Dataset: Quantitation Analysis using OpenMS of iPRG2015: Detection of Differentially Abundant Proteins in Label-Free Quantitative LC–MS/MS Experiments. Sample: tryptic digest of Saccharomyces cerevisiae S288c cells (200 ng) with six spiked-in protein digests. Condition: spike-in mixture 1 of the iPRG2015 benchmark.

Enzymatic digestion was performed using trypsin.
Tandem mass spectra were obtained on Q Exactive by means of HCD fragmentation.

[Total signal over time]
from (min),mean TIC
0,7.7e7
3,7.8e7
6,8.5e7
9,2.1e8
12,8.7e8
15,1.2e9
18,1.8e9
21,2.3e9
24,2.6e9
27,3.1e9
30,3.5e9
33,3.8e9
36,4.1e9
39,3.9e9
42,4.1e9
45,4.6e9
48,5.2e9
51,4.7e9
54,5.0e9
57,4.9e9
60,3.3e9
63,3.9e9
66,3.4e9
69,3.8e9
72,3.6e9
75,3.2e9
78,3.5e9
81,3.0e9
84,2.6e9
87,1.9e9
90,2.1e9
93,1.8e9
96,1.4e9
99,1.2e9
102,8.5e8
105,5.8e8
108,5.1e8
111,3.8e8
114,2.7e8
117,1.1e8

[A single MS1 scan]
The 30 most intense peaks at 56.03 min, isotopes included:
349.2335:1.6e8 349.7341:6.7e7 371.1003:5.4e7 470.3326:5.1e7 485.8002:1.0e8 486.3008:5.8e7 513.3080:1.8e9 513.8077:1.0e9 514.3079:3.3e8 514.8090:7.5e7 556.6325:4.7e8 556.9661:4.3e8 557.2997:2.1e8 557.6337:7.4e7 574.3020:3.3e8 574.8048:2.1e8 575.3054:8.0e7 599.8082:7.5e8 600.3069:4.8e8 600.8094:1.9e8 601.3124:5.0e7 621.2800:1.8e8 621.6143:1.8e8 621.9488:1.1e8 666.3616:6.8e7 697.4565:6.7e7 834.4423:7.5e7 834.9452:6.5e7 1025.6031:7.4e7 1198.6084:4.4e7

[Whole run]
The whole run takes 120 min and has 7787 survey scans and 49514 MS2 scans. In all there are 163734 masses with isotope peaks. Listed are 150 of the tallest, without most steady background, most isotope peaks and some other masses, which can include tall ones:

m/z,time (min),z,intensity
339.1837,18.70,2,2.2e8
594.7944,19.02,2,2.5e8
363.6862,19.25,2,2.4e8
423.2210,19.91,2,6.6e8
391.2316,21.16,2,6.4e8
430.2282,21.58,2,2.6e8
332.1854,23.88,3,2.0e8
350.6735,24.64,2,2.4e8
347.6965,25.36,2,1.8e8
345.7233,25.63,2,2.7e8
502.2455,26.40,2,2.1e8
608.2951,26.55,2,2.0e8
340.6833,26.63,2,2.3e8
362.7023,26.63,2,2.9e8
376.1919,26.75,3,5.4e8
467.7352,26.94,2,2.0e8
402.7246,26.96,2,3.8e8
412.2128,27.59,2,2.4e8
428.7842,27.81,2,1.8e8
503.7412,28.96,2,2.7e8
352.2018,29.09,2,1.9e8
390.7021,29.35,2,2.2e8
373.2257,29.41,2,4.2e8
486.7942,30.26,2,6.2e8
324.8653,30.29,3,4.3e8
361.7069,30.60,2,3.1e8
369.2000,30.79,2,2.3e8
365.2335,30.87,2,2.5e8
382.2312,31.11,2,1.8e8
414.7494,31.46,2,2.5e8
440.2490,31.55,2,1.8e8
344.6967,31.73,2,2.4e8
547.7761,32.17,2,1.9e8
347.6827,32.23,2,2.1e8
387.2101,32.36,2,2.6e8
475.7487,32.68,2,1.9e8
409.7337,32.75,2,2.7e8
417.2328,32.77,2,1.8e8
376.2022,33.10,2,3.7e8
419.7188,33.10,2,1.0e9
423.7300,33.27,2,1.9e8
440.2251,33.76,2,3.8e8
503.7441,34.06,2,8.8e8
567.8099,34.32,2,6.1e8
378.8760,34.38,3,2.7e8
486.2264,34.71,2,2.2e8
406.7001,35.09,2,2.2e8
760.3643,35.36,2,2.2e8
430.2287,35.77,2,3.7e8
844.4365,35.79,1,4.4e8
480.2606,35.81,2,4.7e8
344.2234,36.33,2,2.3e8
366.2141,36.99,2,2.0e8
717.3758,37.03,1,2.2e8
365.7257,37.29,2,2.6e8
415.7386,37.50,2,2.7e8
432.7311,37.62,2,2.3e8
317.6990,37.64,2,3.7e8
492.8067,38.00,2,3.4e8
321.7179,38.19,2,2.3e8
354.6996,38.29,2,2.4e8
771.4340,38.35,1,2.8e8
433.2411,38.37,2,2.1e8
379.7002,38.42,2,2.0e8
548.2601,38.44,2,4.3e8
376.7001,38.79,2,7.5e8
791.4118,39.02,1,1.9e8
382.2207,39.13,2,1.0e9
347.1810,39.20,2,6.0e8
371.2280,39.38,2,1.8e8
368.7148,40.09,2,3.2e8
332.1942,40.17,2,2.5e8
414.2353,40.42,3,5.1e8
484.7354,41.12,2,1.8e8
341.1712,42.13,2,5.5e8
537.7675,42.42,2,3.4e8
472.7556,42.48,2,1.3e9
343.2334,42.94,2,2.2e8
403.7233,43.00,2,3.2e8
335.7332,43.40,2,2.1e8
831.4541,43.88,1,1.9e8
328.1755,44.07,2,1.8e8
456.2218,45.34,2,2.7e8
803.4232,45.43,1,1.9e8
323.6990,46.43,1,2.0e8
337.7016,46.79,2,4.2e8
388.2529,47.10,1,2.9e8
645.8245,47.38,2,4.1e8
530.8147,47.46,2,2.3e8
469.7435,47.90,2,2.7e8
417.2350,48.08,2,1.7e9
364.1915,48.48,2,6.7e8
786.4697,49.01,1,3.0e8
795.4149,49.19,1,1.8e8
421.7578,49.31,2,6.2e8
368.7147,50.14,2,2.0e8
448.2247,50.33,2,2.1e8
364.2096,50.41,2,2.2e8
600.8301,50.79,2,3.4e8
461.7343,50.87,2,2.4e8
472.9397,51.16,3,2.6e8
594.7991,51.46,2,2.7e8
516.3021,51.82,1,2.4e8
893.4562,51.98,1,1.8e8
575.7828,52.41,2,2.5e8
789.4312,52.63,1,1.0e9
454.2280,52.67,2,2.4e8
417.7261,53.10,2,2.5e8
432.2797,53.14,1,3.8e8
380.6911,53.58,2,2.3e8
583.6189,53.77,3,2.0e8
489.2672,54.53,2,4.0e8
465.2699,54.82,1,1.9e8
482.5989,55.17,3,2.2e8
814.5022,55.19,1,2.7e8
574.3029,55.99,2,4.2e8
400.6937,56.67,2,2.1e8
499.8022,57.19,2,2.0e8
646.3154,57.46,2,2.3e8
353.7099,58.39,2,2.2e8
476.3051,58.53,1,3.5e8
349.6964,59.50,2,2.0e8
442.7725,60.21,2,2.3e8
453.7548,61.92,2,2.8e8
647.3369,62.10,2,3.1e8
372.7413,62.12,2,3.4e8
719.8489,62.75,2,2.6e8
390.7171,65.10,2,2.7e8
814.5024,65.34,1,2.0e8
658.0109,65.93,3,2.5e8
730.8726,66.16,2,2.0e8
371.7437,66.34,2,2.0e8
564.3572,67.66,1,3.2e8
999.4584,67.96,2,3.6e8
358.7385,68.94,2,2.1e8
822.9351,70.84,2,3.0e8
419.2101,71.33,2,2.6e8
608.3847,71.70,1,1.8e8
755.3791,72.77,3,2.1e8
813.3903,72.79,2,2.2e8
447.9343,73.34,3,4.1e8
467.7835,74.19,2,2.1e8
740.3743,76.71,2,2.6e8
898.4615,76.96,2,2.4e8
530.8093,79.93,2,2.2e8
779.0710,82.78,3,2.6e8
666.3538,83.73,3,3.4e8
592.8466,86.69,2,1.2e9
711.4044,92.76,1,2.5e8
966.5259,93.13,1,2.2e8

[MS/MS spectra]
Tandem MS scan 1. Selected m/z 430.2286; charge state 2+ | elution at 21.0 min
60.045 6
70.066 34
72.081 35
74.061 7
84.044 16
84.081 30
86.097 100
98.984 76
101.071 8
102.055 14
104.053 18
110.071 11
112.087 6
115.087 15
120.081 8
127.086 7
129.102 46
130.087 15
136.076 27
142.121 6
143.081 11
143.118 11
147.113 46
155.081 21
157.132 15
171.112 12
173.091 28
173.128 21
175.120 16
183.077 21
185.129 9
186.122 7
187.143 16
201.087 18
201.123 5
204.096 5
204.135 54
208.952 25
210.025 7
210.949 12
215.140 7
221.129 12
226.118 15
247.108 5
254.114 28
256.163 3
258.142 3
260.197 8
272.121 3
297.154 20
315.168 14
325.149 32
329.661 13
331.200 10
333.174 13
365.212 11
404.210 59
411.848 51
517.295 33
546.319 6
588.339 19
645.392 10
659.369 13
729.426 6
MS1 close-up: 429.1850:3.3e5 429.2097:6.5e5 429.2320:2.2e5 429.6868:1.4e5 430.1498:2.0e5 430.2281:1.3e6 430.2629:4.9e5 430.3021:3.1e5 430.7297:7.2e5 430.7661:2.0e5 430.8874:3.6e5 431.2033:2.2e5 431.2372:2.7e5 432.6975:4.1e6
Best match: EAAAIAEGK [99%]
Assigned peaks: y1 +K at 147.11 | y2 +G at 204.14 | y3 +E at 333.17 | y4 +A at 404.21 | y5 +I at 517.30 | y6 +A at 588.34 | y7 +A at 659.37 | b2 +EA at 201.09 | b3 +A at 272.12 | y1-18 at 129.10 | y1-17 at 130.09 | y2-18 at 186.12 | y3-18 at 315.17 | b2-18 at 183.08 | b3-18 at 254.11 | b4-18 at 325.15 | a1 at 102.06 | a2 at 173.09 | AA-28 internal at 115.09 | AA internal at 143.08 | AI-28 internal at 157.13 | AI internal at 185.13 | AAI internal at 256.16 | Imm-E-18 at 84.04 | Imm-K-17 at 84.08 | Imm-L/I at 86.10

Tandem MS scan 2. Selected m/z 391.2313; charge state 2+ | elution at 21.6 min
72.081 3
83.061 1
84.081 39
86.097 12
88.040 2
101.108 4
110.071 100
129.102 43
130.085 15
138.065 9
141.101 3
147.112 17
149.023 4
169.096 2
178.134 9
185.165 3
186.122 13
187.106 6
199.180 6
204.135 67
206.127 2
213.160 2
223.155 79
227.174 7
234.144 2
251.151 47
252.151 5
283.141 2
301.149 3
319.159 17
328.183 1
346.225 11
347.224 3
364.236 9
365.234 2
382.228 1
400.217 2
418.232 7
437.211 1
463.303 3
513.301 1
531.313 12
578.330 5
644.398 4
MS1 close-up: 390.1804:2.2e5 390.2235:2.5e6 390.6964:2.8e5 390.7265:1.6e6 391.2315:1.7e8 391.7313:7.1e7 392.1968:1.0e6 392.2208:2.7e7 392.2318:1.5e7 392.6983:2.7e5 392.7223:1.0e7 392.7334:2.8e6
Best match: HIIVDGK [99%]
Assigned peaks: y1 +K at 147.11 | y2 +G at 204.14 | y3 +D at 319.16 | y4 +V at 418.23 | y5 +I at 531.31 | y6 +I at 644.40 | b2 +HI at 251.15 | b3 +I at 364.24 | b4 +V at 463.30 | b5 +D at 578.33 | y1-18 at 129.10 | y1-17 at 130.09 | y2-18 at 186.12 | y2-17 at 187.11 | y3-18 at 301.15 | y4-18 at 400.22 | y5-18 at 513.30 | b3-18 at 346.23 | a2 at 223.16 | precursor-18(2+) at 382.23 | IV-28 internal at 185.17 | II-28 internal at 199.18 | IV internal at 213.16 | II internal at 227.17 | Imm-V at 72.08 | Imm-K-17 at 84.08 | Imm-L/I at 86.10 | Imm-D at 88.04 | Imm-K at 101.11 | Imm-H at 110.07

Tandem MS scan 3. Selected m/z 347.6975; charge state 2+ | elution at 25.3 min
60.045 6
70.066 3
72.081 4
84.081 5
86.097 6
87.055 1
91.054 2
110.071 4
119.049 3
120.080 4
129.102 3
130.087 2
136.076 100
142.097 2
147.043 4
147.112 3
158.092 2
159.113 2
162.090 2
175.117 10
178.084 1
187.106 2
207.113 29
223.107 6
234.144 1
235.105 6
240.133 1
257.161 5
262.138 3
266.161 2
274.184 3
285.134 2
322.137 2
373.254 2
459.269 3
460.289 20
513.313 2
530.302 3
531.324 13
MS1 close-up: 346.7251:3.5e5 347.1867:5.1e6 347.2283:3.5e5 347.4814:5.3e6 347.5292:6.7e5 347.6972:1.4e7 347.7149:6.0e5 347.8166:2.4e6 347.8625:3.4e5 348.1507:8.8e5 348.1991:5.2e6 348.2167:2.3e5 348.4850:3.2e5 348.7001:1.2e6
Best match: YAKGGAK [80%]
Assigned peaks: y1 +K at 147.11 | y5 at 460.29 | y6 +A at 531.32 | b2 +YA at 235.11 | y1-18 at 129.10 | y1-17 at 130.09 | y3-18 at 257.16 | a2 at 207.11 | Imm-K-17 at 84.08 | Imm-Y at 136.08

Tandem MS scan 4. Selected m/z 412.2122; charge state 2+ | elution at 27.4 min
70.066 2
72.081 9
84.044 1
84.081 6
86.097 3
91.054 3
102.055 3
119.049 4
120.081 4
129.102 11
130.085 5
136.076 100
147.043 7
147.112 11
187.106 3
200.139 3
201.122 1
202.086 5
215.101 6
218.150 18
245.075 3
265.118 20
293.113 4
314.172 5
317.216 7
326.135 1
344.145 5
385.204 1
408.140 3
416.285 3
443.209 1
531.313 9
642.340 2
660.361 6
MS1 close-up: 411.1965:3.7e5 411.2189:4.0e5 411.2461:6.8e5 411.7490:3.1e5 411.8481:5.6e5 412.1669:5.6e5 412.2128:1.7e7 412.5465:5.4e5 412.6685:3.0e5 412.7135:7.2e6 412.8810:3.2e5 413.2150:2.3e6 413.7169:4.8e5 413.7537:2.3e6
Best match: YEDVVAK [99%]
Assigned peaks: y1 +K at 147.11 | y2 +A at 218.15 | y3 +V at 317.22 | y4 +V at 416.29 | y5 +D at 531.31 | y6 +E at 660.36 | b2 +YE at 293.11 | b3 +D at 408.14 | y1-18 at 129.10 | y1-17 at 130.09 | y2-18 at 200.14 | y2-17 at 201.12 | y6-18 at 642.34 | a2 at 265.12 | DV-28 internal at 187.11 | DV internal at 215.10 | ED internal at 245.08 | DVV internal at 314.17 | EDV-18 internal at 326.14 | EDV internal at 344.15 | Imm-V at 72.08 | Imm-E-18 at 84.04 | Imm-K-17 at 84.08 | Imm-E at 102.06 | Imm-Y at 136.08

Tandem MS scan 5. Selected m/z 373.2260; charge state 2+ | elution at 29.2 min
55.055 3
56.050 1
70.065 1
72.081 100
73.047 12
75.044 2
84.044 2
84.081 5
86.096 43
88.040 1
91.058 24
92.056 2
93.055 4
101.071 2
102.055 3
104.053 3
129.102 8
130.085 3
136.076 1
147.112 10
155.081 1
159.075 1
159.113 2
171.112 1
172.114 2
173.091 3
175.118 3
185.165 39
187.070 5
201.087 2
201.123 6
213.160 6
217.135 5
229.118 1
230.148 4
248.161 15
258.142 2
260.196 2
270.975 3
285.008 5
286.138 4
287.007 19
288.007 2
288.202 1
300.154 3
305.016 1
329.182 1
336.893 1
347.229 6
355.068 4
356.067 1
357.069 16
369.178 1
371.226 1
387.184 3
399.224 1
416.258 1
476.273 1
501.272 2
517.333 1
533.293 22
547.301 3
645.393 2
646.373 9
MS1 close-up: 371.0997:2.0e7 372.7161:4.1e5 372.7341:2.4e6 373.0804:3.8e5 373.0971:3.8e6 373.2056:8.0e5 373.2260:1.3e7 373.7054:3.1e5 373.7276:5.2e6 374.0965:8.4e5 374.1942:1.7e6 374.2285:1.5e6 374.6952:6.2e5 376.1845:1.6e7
Best match: VLGEVTK [98%]
Assigned peaks: y1 +K at 147.11 | y2 +T at 248.16 | y3 +V at 347.23 | y4 +E at 476.27 | y5 +G at 533.29 | y6 +L at 646.37 | b2 +VL at 213.16 | b4 +GE at 399.22 | y1-18 at 129.10 | y1-17 at 130.09 | y2-18 at 230.15 | y5-18(2+) at 258.14 | a2 at 185.17 | a4 at 371.23 | GE-28 internal at 159.08 | LG internal at 171.11 | GE internal at 187.07 | VT internal at 201.12 | EV internal at 229.12 | GEV internal at 286.14 | LGE internal at 300.15 | Imm-V at 72.08 | Imm-E-18 at 84.04 | Imm-K-17 at 84.08 | Imm-L/I at 86.10 | Imm-E at 102.06

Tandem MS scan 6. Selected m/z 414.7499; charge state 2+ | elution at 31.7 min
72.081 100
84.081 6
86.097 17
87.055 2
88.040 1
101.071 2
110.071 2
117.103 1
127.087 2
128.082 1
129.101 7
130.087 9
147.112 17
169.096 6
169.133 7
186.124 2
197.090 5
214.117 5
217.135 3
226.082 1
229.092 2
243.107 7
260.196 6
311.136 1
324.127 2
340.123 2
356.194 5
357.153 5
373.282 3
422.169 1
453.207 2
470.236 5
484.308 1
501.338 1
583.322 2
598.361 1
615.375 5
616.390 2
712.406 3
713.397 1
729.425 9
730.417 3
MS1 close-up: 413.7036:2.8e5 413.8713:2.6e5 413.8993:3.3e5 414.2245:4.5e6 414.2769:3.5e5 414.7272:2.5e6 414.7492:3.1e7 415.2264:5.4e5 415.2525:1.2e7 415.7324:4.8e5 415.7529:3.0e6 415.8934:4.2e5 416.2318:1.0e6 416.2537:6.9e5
Best match: VNNQLIK [99%]
Assigned peaks: y1 +K at 147.11 | y2 +I at 260.20 | y3 +L at 373.28 | y4 +Q at 501.34 | y5 +N at 615.38 | y6 +N at 729.43 | b2 +VN at 214.12 | y1-18 at 129.10 | y1-17 at 130.09 | y4-17 at 484.31 | y5-17 at 598.36 | y6-17 at 712.41 | b2-17 at 197.09 | b3-17 at 311.14 | a2 at 186.12 | NN internal at 229.09 | NQ internal at 243.11 | NQL internal at 356.19 | NNQ internal at 357.15 | NNQL internal at 470.24 | Imm-V at 72.08 | Imm-K-17 at 84.08 | Imm-L/I at 86.10 | Imm-N at 87.06 | Imm-Q at 101.07

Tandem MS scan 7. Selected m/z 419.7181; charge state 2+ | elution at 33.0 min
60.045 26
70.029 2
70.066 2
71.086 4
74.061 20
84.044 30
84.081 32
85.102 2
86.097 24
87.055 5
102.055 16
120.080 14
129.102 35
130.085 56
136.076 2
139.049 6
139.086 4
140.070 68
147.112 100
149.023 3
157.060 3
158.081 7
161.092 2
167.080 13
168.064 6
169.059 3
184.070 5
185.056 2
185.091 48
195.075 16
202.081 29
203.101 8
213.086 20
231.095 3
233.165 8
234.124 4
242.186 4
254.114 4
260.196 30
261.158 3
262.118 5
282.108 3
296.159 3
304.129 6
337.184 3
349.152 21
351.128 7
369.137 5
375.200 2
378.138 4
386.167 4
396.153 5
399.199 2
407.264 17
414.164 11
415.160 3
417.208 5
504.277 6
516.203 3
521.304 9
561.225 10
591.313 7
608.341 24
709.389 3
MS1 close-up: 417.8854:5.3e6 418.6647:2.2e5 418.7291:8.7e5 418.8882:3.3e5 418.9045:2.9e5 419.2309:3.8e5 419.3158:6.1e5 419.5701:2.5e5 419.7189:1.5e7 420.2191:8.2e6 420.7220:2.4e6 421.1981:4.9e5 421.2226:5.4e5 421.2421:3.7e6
Best match: ETSNFIK [99%]
Assigned peaks: y1 +K at 147.11 | y2 +I at 260.20 | y3 +F at 407.26 | y4 +N at 521.30 | y4(2+) at 261.16 | y5 +S at 608.34 | y6 +T at 709.39 | b2 +ET at 231.10 | y1-18 at 129.10 | y1-17 at 130.09 | y2-18 at 242.19 | y4-17 at 504.28 | y5-17 at 591.31 | y5-17(2+) at 296.16 | b2-18 at 213.09 | b4-18 at 414.16 | b5-18 at 561.23 | a1 at 102.06 | a2 at 203.10 | SN-18 internal at 184.07 | SN internal at 202.08 | NF-28 internal at 234.12 | NF internal at 262.12 | SNF internal at 349.15 | NFI internal at 375.20 | Imm-S at 60.05 | Imm-T at 74.06 | Imm-E-18 at 84.04 | Imm-K-17 at 84.08 | Imm-L/I at 86.10 | Imm-N at 87.06 | Imm-F at 120.08

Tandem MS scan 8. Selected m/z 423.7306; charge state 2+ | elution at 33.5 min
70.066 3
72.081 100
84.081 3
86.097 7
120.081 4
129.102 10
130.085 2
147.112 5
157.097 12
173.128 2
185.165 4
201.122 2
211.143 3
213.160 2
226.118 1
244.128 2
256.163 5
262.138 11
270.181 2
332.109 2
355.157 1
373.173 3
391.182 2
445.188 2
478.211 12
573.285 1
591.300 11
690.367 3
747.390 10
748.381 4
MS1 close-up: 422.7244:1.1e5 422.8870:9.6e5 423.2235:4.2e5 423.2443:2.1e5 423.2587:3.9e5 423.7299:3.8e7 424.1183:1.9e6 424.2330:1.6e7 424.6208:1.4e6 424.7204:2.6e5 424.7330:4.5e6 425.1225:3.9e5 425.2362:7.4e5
Best match: VGVLSEDK [99%]
Assigned peaks: y1 +K at 147.11 | y2 +D at 262.14 | y3 +E at 391.18 | y4 +S at 478.21 | y5 +L at 591.30 | y6 +V at 690.37 | y7 +G at 747.39 | b2 +VG at 157.10 | b3 +V at 256.16 | y1-17 at 130.09 | y2-18 at 244.13 | y3-18 at 373.17 | y5-18 at 573.29 | a2 at 129.10 | LS-28 internal at 173.13 | VL-28 internal at 185.17 | LS internal at 201.12 | VL internal at 213.16 | GVL internal at 270.18 | SED internal at 332.11 | Imm-V at 72.08 | Imm-K-17 at 84.08 | Imm-L/I at 86.10

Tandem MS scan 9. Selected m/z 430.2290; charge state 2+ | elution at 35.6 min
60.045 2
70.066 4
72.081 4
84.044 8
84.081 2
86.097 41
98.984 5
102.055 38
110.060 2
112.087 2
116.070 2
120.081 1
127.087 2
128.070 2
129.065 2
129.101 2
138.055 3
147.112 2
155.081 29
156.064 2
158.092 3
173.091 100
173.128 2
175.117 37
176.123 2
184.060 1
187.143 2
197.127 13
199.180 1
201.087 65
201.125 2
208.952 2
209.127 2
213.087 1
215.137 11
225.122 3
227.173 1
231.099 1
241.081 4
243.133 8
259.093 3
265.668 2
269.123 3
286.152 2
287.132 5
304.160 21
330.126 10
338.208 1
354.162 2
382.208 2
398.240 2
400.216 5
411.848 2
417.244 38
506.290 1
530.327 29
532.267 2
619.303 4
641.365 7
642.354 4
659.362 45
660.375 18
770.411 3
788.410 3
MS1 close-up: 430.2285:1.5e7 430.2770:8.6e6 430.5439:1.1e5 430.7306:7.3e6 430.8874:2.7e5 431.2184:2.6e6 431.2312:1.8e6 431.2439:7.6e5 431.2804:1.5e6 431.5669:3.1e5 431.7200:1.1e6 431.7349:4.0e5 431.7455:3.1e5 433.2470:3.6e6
Best match: AEEILER [99%]
Assigned peaks: y1 +R at 175.12 | y2 +E at 304.16 | y3 +L at 417.24 | y4 +I at 530.33 | y4(2+) at 265.67 | y5 +E at 659.36 | y6 +E at 788.41 | b2 +AE at 201.09 | b3 +E at 330.13 | y1-17 at 158.09 | y2-18 at 286.15 | y2-17 at 287.13 | y3-17 at 400.22 | y5-18 at 641.37 | y5-17 at 642.35 | y6-18 at 770.41 | a2 at 173.09 | IL-28 internal at 199.18 | EI-28 internal at 215.14 | EI-18 internal at 225.12 | IL internal at 227.17 | EE-18 internal at 241.08 | EI internal at 243.13 | EE internal at 259.09 | Imm-E-18 at 84.04 | Imm-L/I at 86.10 | Imm-E at 102.06 | Imm-R-17 at 112.09 | y1+i at 176.12

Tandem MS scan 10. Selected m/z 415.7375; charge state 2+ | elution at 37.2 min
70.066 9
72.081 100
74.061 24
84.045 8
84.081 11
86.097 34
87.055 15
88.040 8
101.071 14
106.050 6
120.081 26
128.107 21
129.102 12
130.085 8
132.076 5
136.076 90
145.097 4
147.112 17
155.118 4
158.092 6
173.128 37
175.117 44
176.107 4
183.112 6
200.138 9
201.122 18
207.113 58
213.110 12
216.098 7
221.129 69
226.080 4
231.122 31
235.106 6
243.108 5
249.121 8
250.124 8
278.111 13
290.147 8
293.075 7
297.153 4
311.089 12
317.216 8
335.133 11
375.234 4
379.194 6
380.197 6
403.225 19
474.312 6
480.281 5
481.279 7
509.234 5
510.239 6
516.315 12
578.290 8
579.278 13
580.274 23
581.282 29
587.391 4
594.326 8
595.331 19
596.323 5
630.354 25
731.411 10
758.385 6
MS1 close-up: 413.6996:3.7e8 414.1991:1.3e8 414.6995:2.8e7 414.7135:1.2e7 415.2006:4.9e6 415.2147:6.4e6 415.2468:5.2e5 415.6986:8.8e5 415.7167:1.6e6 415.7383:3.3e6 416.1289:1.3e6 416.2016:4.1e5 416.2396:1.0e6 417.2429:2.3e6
Best match: VTNIIDR [50%] / VTNILDR [50%]
I/L variants: identical fragment masses.
Assigned peaks (first sequence): y1 +R at 175.12 | y2 +D at 290.15 | y3 +I at 403.23 | y4 +I at 516.32 | y5 +N at 630.35 | y6 +T at 731.41 | b2 +VT at 201.12 | y1-17 at 158.09 | b2-18 at 183.11 | b3-18 at 297.15 | a2 at 173.13 | Imm-V at 72.08 | Imm-T at 74.06 | Imm-L/I at 86.10 | Imm-N at 87.06 | Imm-D at 88.04

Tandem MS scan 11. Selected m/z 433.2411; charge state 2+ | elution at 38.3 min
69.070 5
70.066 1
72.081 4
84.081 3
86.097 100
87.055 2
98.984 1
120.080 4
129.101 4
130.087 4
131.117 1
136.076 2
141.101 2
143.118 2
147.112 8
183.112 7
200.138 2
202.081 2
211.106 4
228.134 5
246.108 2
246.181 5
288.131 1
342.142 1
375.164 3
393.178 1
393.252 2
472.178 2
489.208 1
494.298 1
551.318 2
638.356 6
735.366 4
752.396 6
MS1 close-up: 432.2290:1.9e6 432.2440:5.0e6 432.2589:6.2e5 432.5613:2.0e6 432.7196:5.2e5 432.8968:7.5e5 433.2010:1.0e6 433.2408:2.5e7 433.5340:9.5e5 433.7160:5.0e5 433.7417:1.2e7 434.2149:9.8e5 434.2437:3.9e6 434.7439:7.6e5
Best match: INSGTFVK [99%]
Assigned peaks: y1 +K at 147.11 | y2 +V at 246.18 | y3 +F at 393.25 | y4 +T at 494.30 | y5 +G at 551.32 | y6 +S at 638.36 | y7 +N at 752.40 | b2 +IN at 228.13 | y1-18 at 129.10 | y1-17 at 130.09 | y7-17 at 735.37 | b2-17 at 211.11 | a2 at 200.14 | NS internal at 202.08 | SGT internal at 246.11 | SGTF internal at 393.18 | Imm-V at 72.08 | Imm-K-17 at 84.08 | Imm-L/I at 86.10 | Imm-N at 87.06 | Imm-F at 120.08

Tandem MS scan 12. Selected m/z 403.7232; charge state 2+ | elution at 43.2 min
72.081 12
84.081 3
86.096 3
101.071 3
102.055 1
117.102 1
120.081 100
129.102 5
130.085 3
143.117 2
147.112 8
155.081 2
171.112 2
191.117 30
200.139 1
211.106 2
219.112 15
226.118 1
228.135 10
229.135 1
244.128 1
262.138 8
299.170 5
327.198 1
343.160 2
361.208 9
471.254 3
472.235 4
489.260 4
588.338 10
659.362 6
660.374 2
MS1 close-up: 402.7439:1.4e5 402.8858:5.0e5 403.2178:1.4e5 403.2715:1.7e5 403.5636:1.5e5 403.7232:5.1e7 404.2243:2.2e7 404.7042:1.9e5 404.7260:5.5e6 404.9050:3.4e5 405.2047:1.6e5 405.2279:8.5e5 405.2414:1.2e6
Best match: FAVQVDK [99%]
Assigned peaks: y1 +K at 147.11 | y2 +D at 262.14 | y3 +V at 361.21 | y4 +Q at 489.26 | y5 +V at 588.34 | y6 +A at 659.36 | b2 +FA at 219.11 | y1-18 at 129.10 | y1-17 at 130.09 | y2-18 at 244.13 | y4-18 at 471.25 | y4-17 at 472.24 | a2 at 191.12 | AV-28 internal at 143.12 | AV internal at 171.11 | VQ-28 internal at 200.14 | VQ internal at 228.14 | AVQ internal at 299.17 | QVD internal at 343.16 | Imm-V at 72.08 | Imm-K-17 at 84.08 | Imm-Q at 101.07 | Imm-F at 120.08 | VQ internal+i at 229.14

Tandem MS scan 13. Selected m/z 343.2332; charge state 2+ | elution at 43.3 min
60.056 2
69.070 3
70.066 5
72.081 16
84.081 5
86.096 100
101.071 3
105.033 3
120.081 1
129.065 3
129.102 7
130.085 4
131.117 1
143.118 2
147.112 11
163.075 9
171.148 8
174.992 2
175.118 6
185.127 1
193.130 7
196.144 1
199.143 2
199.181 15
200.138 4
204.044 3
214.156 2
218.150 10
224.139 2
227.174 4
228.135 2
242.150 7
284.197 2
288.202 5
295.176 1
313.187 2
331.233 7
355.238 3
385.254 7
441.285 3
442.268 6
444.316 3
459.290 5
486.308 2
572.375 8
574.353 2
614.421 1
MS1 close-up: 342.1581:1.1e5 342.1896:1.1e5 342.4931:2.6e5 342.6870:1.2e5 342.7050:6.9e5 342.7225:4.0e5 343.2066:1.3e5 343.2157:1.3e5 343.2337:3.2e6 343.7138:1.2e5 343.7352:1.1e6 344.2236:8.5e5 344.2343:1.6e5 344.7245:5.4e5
Best match: AGIIIAK [99%]
Assigned peaks: y1 +K at 147.11 | y2 +A at 218.15 | y3 +I at 331.23 | y4 +I at 444.32 | y6 +GI at 614.42 | b2 +AG at 129.07 | b3 +I at 242.15 | b4 +I at 355.24 | y1-18 at 129.10 | y1-17 at 130.09 | y2-18 at 200.14 | b3-18 at 224.14 | a2 at 101.07 | a3 at 214.16 | IA internal at 185.13 | II-28 internal at 199.18 | II internal at 227.17 | GII internal at 284.20 | Imm-K-17 at 84.08 | Imm-L/I at 86.10

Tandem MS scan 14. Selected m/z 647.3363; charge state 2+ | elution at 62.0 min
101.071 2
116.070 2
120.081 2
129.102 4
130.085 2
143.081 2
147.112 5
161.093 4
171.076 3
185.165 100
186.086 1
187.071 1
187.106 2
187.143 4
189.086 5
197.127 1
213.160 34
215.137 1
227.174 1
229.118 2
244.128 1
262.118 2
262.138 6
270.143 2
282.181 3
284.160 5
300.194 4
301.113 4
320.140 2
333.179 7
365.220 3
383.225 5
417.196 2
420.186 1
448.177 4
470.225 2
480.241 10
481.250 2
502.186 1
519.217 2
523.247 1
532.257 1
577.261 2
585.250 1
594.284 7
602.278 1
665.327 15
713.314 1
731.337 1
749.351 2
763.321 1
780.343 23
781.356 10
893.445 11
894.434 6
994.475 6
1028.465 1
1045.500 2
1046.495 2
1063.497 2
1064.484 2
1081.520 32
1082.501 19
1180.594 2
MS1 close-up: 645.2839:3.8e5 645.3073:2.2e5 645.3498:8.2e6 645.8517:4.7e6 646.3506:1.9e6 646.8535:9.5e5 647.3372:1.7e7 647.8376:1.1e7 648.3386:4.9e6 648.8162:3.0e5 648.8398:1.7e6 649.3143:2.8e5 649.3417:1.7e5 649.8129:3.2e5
Best match: LVSTIDANFADK [99%]
Assigned peaks: y1 +K at 147.11 | y2 +D at 262.14 | y3 +A at 333.18 | y4 +F at 480.24 | y5 +N at 594.28 | y6 +A at 665.33 | y7 +D at 780.34 | y8 +I at 893.45 | y9 +T at 994.48 | y10 +S at 1081.52 | y11 +V at 1180.59 | b2 +LV at 213.16 | b3 +S at 300.19 | y1-18 at 129.10 | y1-17 at 130.09 | y2-18 at 244.13 | y5-17 at 577.26 | y7-17 at 763.32 | y10-18 at 1063.50 | y10-17 at 1064.48 | y10-18(2+) at 532.26 | b3-18 at 282.18 | b4-18 at 383.23 | a2 at 185.17 | ST-28 internal at 161.09 | ST-18 internal at 171.08 | AN internal at 186.09 | DA internal at 187.07 | VS internal at 187.11 | TI-28 internal at 187.14 | ST internal at 189.09 | TI-18 internal at 197.13 | TI internal at 215.14 | ID internal at 229.12 | NF internal at 262.12 | DAN internal at 301.11 | STID internal at 417.20 | Imm-F at 120.08

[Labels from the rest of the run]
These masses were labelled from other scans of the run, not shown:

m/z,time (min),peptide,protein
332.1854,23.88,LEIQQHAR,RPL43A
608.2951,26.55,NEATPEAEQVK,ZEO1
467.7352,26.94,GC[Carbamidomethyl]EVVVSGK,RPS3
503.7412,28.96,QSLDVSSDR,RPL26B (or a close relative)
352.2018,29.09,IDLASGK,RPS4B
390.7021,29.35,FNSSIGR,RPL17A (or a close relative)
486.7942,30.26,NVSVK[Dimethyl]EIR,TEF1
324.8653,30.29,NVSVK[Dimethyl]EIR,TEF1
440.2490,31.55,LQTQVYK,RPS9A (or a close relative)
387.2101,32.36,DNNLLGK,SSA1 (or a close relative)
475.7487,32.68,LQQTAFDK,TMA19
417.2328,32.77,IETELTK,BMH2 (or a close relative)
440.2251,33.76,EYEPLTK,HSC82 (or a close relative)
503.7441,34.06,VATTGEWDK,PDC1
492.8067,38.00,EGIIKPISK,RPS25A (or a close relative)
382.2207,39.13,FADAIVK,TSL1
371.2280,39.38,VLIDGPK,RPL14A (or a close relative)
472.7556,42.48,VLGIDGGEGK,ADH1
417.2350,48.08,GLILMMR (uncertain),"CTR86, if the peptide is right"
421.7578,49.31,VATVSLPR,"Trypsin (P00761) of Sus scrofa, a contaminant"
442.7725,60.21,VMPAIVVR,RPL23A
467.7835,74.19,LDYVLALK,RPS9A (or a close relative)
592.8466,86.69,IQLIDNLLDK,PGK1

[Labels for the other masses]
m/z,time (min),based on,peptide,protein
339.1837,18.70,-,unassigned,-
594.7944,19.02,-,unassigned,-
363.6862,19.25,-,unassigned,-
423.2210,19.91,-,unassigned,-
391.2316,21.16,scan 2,HIIVDGK,TDH3
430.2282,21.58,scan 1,EAAAIAEGK,RPL8B
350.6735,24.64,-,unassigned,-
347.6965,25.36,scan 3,YAKGGAK (uncertain),"RRP9, if the peptide is right"
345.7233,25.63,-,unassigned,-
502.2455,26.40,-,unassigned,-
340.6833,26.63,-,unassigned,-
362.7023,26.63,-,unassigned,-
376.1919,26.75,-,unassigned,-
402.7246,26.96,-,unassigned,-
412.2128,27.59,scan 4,YEDVVAK,RPL16B (or a close relative)
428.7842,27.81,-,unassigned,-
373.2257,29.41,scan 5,VLGEVTK,GUA1
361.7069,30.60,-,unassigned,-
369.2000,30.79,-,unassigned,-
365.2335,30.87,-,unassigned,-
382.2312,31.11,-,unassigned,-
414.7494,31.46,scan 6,VNNQLIK,RPL9A (or a close relative)
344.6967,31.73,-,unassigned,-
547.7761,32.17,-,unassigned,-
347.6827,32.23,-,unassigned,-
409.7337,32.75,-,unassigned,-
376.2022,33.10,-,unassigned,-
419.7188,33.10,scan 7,ETSNFIK,TEF1
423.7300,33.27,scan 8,VGVLSEDK,RPS9A (or a close relative)
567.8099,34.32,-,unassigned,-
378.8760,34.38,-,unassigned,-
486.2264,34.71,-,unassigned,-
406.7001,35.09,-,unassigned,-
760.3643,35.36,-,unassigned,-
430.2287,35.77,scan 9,AEEILER,RPL11A (or a close relative)
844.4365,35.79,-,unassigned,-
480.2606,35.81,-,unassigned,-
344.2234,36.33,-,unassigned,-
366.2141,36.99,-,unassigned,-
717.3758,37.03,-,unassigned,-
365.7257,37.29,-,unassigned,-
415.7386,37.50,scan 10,VTNIIDR (I or L uncertain),TY1B-ML2 (or a close relative)
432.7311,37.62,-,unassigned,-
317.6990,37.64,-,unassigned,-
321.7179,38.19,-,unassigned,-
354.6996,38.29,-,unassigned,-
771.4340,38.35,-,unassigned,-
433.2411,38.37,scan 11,INSGTFVK,RPL7A (or a close relative)
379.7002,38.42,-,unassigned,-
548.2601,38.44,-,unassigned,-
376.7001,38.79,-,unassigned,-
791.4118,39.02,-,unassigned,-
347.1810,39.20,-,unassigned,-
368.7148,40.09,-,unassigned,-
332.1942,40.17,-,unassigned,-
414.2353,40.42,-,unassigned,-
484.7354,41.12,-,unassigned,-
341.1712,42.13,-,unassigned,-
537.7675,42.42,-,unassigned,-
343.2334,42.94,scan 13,AGIIIAK,RPS2
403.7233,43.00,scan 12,FAVQVDK,RPL26B (or a close relative)
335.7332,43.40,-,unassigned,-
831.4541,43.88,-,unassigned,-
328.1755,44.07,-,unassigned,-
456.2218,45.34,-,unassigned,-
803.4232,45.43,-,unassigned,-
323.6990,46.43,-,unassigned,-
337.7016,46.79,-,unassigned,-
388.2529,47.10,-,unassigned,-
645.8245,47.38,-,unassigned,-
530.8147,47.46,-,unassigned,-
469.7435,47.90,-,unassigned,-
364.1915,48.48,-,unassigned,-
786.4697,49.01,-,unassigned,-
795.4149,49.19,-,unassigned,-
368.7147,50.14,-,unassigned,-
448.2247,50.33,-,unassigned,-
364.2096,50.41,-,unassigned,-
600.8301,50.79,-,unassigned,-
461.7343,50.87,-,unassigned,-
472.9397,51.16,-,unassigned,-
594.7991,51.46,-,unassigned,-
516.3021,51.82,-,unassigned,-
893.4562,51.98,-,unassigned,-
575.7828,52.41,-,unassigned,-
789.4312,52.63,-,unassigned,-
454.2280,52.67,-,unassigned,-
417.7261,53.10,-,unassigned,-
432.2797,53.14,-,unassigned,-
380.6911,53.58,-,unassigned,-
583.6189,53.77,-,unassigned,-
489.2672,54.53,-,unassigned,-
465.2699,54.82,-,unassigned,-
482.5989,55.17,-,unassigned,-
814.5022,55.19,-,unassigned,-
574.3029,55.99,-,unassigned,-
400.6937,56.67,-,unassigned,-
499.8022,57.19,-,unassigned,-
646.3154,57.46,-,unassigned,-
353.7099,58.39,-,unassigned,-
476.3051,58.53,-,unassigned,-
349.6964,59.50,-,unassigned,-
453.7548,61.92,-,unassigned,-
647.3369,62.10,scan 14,LVSTIDANFADK,RPL8A (or a close relative)
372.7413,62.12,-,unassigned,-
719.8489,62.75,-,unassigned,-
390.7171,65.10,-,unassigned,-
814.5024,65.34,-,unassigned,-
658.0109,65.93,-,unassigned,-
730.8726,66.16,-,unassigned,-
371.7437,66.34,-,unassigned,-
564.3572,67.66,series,"likely a PEG-type polymer or detergent, one of a series 44.026 Da apart in neutral mass",-
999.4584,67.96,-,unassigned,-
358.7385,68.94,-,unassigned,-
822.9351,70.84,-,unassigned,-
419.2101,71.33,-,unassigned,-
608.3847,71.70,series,"likely a PEG-type polymer or detergent, one of a series 44.026 Da apart in neutral mass",-
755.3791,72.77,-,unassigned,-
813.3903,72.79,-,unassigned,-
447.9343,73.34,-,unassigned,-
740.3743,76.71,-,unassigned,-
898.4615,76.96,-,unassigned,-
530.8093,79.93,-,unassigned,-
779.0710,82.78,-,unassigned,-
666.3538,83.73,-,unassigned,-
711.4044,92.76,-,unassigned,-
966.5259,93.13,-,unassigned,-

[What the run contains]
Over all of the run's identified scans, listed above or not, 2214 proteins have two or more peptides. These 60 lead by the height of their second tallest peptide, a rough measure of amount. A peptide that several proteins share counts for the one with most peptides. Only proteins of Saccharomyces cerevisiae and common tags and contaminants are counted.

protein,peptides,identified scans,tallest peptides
"Glyceraldehyde-3-phosphate dehydrogenase 3 (TDH3, P00359)",29,99,1.9e9 1.8e9 1.6e9
"Enolase 2 (ENO2, P00925)",29,85,1.8e9 1.4e9 1.3e9
"Pyruvate decarboxylase isozyme 1 (PDC1, P06169)",32,103,1.8e9 1.3e9 1.3e9
"Alcohol dehydrogenase 1 (ADH1, P00330)",23,55,1.3e9 1.3e9 1.0e9
"Phosphoglycerate kinase (PGK1, P00560)",35,67,1.2e9 1.2e9 9.1e8
"Elongation factor 1-alpha (TEF1, P02994)",23,60,2.0e9 1.1e9 1.0e9
"Pyruvate kinase 1 (CDC19, P00549)",39,87,1.0e9 9.6e8 8.8e8
"Phosphoglycerate mutase 1 (GPM1, P00950)",13,31,1.0e9 9.3e8 7.6e8
"Heat shock protein SSA1 (SSA1, P10591)",44,100,6.2e8 6.2e8 4.5e8
"Fructose-bisphosphate aldolase (FBA1, P14540)",14,36,8.2e8 5.7e8 4.0e8
"Small ribosomal subunit protein uS2A (RPS0A, P32905)",10,13,6.6e8 4.9e8 3.3e8
"Ribosome-associated molecular chaperone SSB2 (SSB2, P40150)",25,45,5.1e8 4.5e8 4.4e8
"Elongation factor 2 (EFT1, P32324)",45,83,5.3e8 4.3e8 4.1e8
"Large ribosomal subunit protein uL5A (RPL11A, P0C0W9) (or a close relative)",4,5,4.7e8 4.1e8 3.7e8
"Small ribosomal subunit protein eS19A (RPS19A, P07280) (or a close relative)",8,24,5.6e8 3.9e8 2.9e8
"Small ribosomal subunit protein uS13A (RPS18A, P0CX55)",14,26,4.7e8 3.8e8 2.3e8
"Large ribosomal subunit protein eL19A (RPL19A, P0CX82)",11,16,3.7e8 3.7e8 2.2e8
"Small ribosomal subunit protein eS4B (RPS4B, P0CX36)",15,26,3.9e8 3.6e8 2.7e8
"Large ribosomal subunit protein eL36A (RPL36A, P05745)",6,13,5.2e8 3.6e8 2.6e8
"Small ribosomal subunit protein eS17B (RPS17B, P14127) (or a close relative)",11,20,4.4e8 3.5e8 3.3e8
"Large ribosomal subunit protein eL8A (RPL8A, P17076)",20,36,4.0e8 3.4e8 3.1e8
"Large ribosomal subunit protein uL10 (RPP0, P05317)",9,19,4.4e8 3.4e8 3.2e8
"Large ribosomal subunit protein eL13B (RPL13B, P40212)",8,19,6.1e8 3.4e8 3.3e8
"Small ribosomal subunit protein eS27A (RPS27A, P35997) (or a close relative)",6,8,4.6e8 3.4e8 2.7e8
"Elongation factor 3A (YEF3, P16521)",43,97,3.9e8 3.3e8 2.6e8
"ATP-dependent molecular chaperone HSC82 (HSC82, P15108)",43,71,3.8e8 3.3e8 3.2e8
"Small ribosomal subunit protein eS24A (RPS24A, P0CX31)",7,19,5.3e8 3.3e8 1.6e8
"Small ribosomal subunit protein eS6A (RPS6A, P0CX37)",9,13,3.9e8 3.3e8 2.2e8
"Small ribosomal subunit protein uS19 (RPS15, Q01855)",4,11,6.0e8 3.3e8 3.6e7
"Small ribosomal subunit protein uS9A (RPS16A, P0CX51)",11,22,4.0e8 3.2e8 3.1e8
"Small ribosomal subunit protein uS8A (RPS22A, P0C0W1) (or a close relative)",9,13,3.2e8 3.2e8 2.7e8
"Small ribosomal subunit protein eS12 (RPS12, P48589)",4,11,3.5e8 3.1e8 3.0e8
"Large ribosomal subunit protein eL21A (RPL21A, Q02753) (or a close relative)",6,10,3.6e8 3.1e8 2.6e8
"Large ribosomal subunit protein eL34A (RPL34A, P87262) (or a close relative)",3,8,3.7e8 3.1e8 2.9e6
"Large ribosomal subunit protein P2A (RPP2A, P05319)",5,7,3.8e8 3.1e8 2.1e7
"Large ribosomal subunit protein uL4B (RPL4B, P49626)",14,31,4.1e8 3.0e8 2.1e8
"Small ribosomal subunit protein uS15 (RPS13, P05756)",11,23,3.2e8 3.0e8 3.0e8
"Triosephosphate isomerase (TPI1, P00942)",12,21,3.9e8 2.9e8 2.7e8
"Small ribosomal subunit protein uS17A (RPS11A, P0CX47)",11,19,5.2e8 2.9e8 2.7e8
"Small ribosomal subunit protein eS21A (RPS21A, P0C0V8)",7,13,3.9e8 2.9e8 3.4e7
"Small ribosomal subunit protein eS1B (RPS1B, P23248)",22,37,3.2e8 2.8e8 2.5e8
"Small ribosomal subunit protein uS4A (RPS9A, O13516)",14,25,5.0e8 2.8e8 2.1e8
"Heat shock protein SSA2 (SSA2, P10592)",11,23,3.1e8 2.8e8 1.8e8
"Large ribosomal subunit protein uL15 (RPL28, P02406)",7,13,3.2e8 2.8e8 1.2e8
"Large ribosomal subunit protein P2B (RPP2B, P02400)",5,7,4.3e8 2.8e8 2.2e8
"Transposon Ty1-ML2 Gag-Pol polyprotein (TY1B-ML2, Q03434) (or a close relative)",40,53,2.8e8 2.7e8 2.1e8
"Small ribosomal subunit protein RACK1 (ASC1, P38011)",13,21,3.2e8 2.7e8 1.7e8
"Large ribosomal subunit protein uL11A (RPL12A, P0CX53)",10,20,4.8e8 2.7e8 1.9e8
"Large ribosomal subunit protein uL24B (RPL26B, P53221)",9,15,3.2e8 2.7e8 1.9e8
"Large ribosomal subunit protein uL23 (RPL25, P04456)",8,15,4.1e8 2.7e8 2.3e8
"Small ribosomal subunit protein eS8A (RPS8A, P0CX39)",7,12,4.7e8 2.7e8 1.7e8
"Small ribosomal subunit protein eS28A (RPS28A, Q3E7X9)",7,10,3.1e8 2.7e8 6.4e7
"Glucose-6-phosphate isomerase (PGI1, P12709)",21,44,3.3e8 2.6e8 2.0e8
"Plasma membrane ATPase 1 (PMA1, P05030)",23,40,3.1e8 2.6e8 2.5e8
"Large ribosomal subunit protein uL3 (RPL3, P14126)",20,39,2.9e8 2.6e8 2.1e8
"Small ribosomal subunit protein uS5 (RPS2, P25443)",15,28,4.1e8 2.6e8 2.4e8
"Large ribosomal subunit protein eL20A (RPL20A, P0CX23)",10,19,4.4e8 2.6e8 2.1e8
"Large ribosomal subunit protein eL15A (RPL15A, P05748)",12,16,3.1e8 2.6e8 2.3e8
"Small ribosomal subunit protein uS3 (RPS3, P05750)",19,29,3.7e8 2.5e8 2.2e8
"Large ribosomal subunit protein uL30A (RPL7A, P05737)",15,28,3.9e8 2.5e8 2.5e8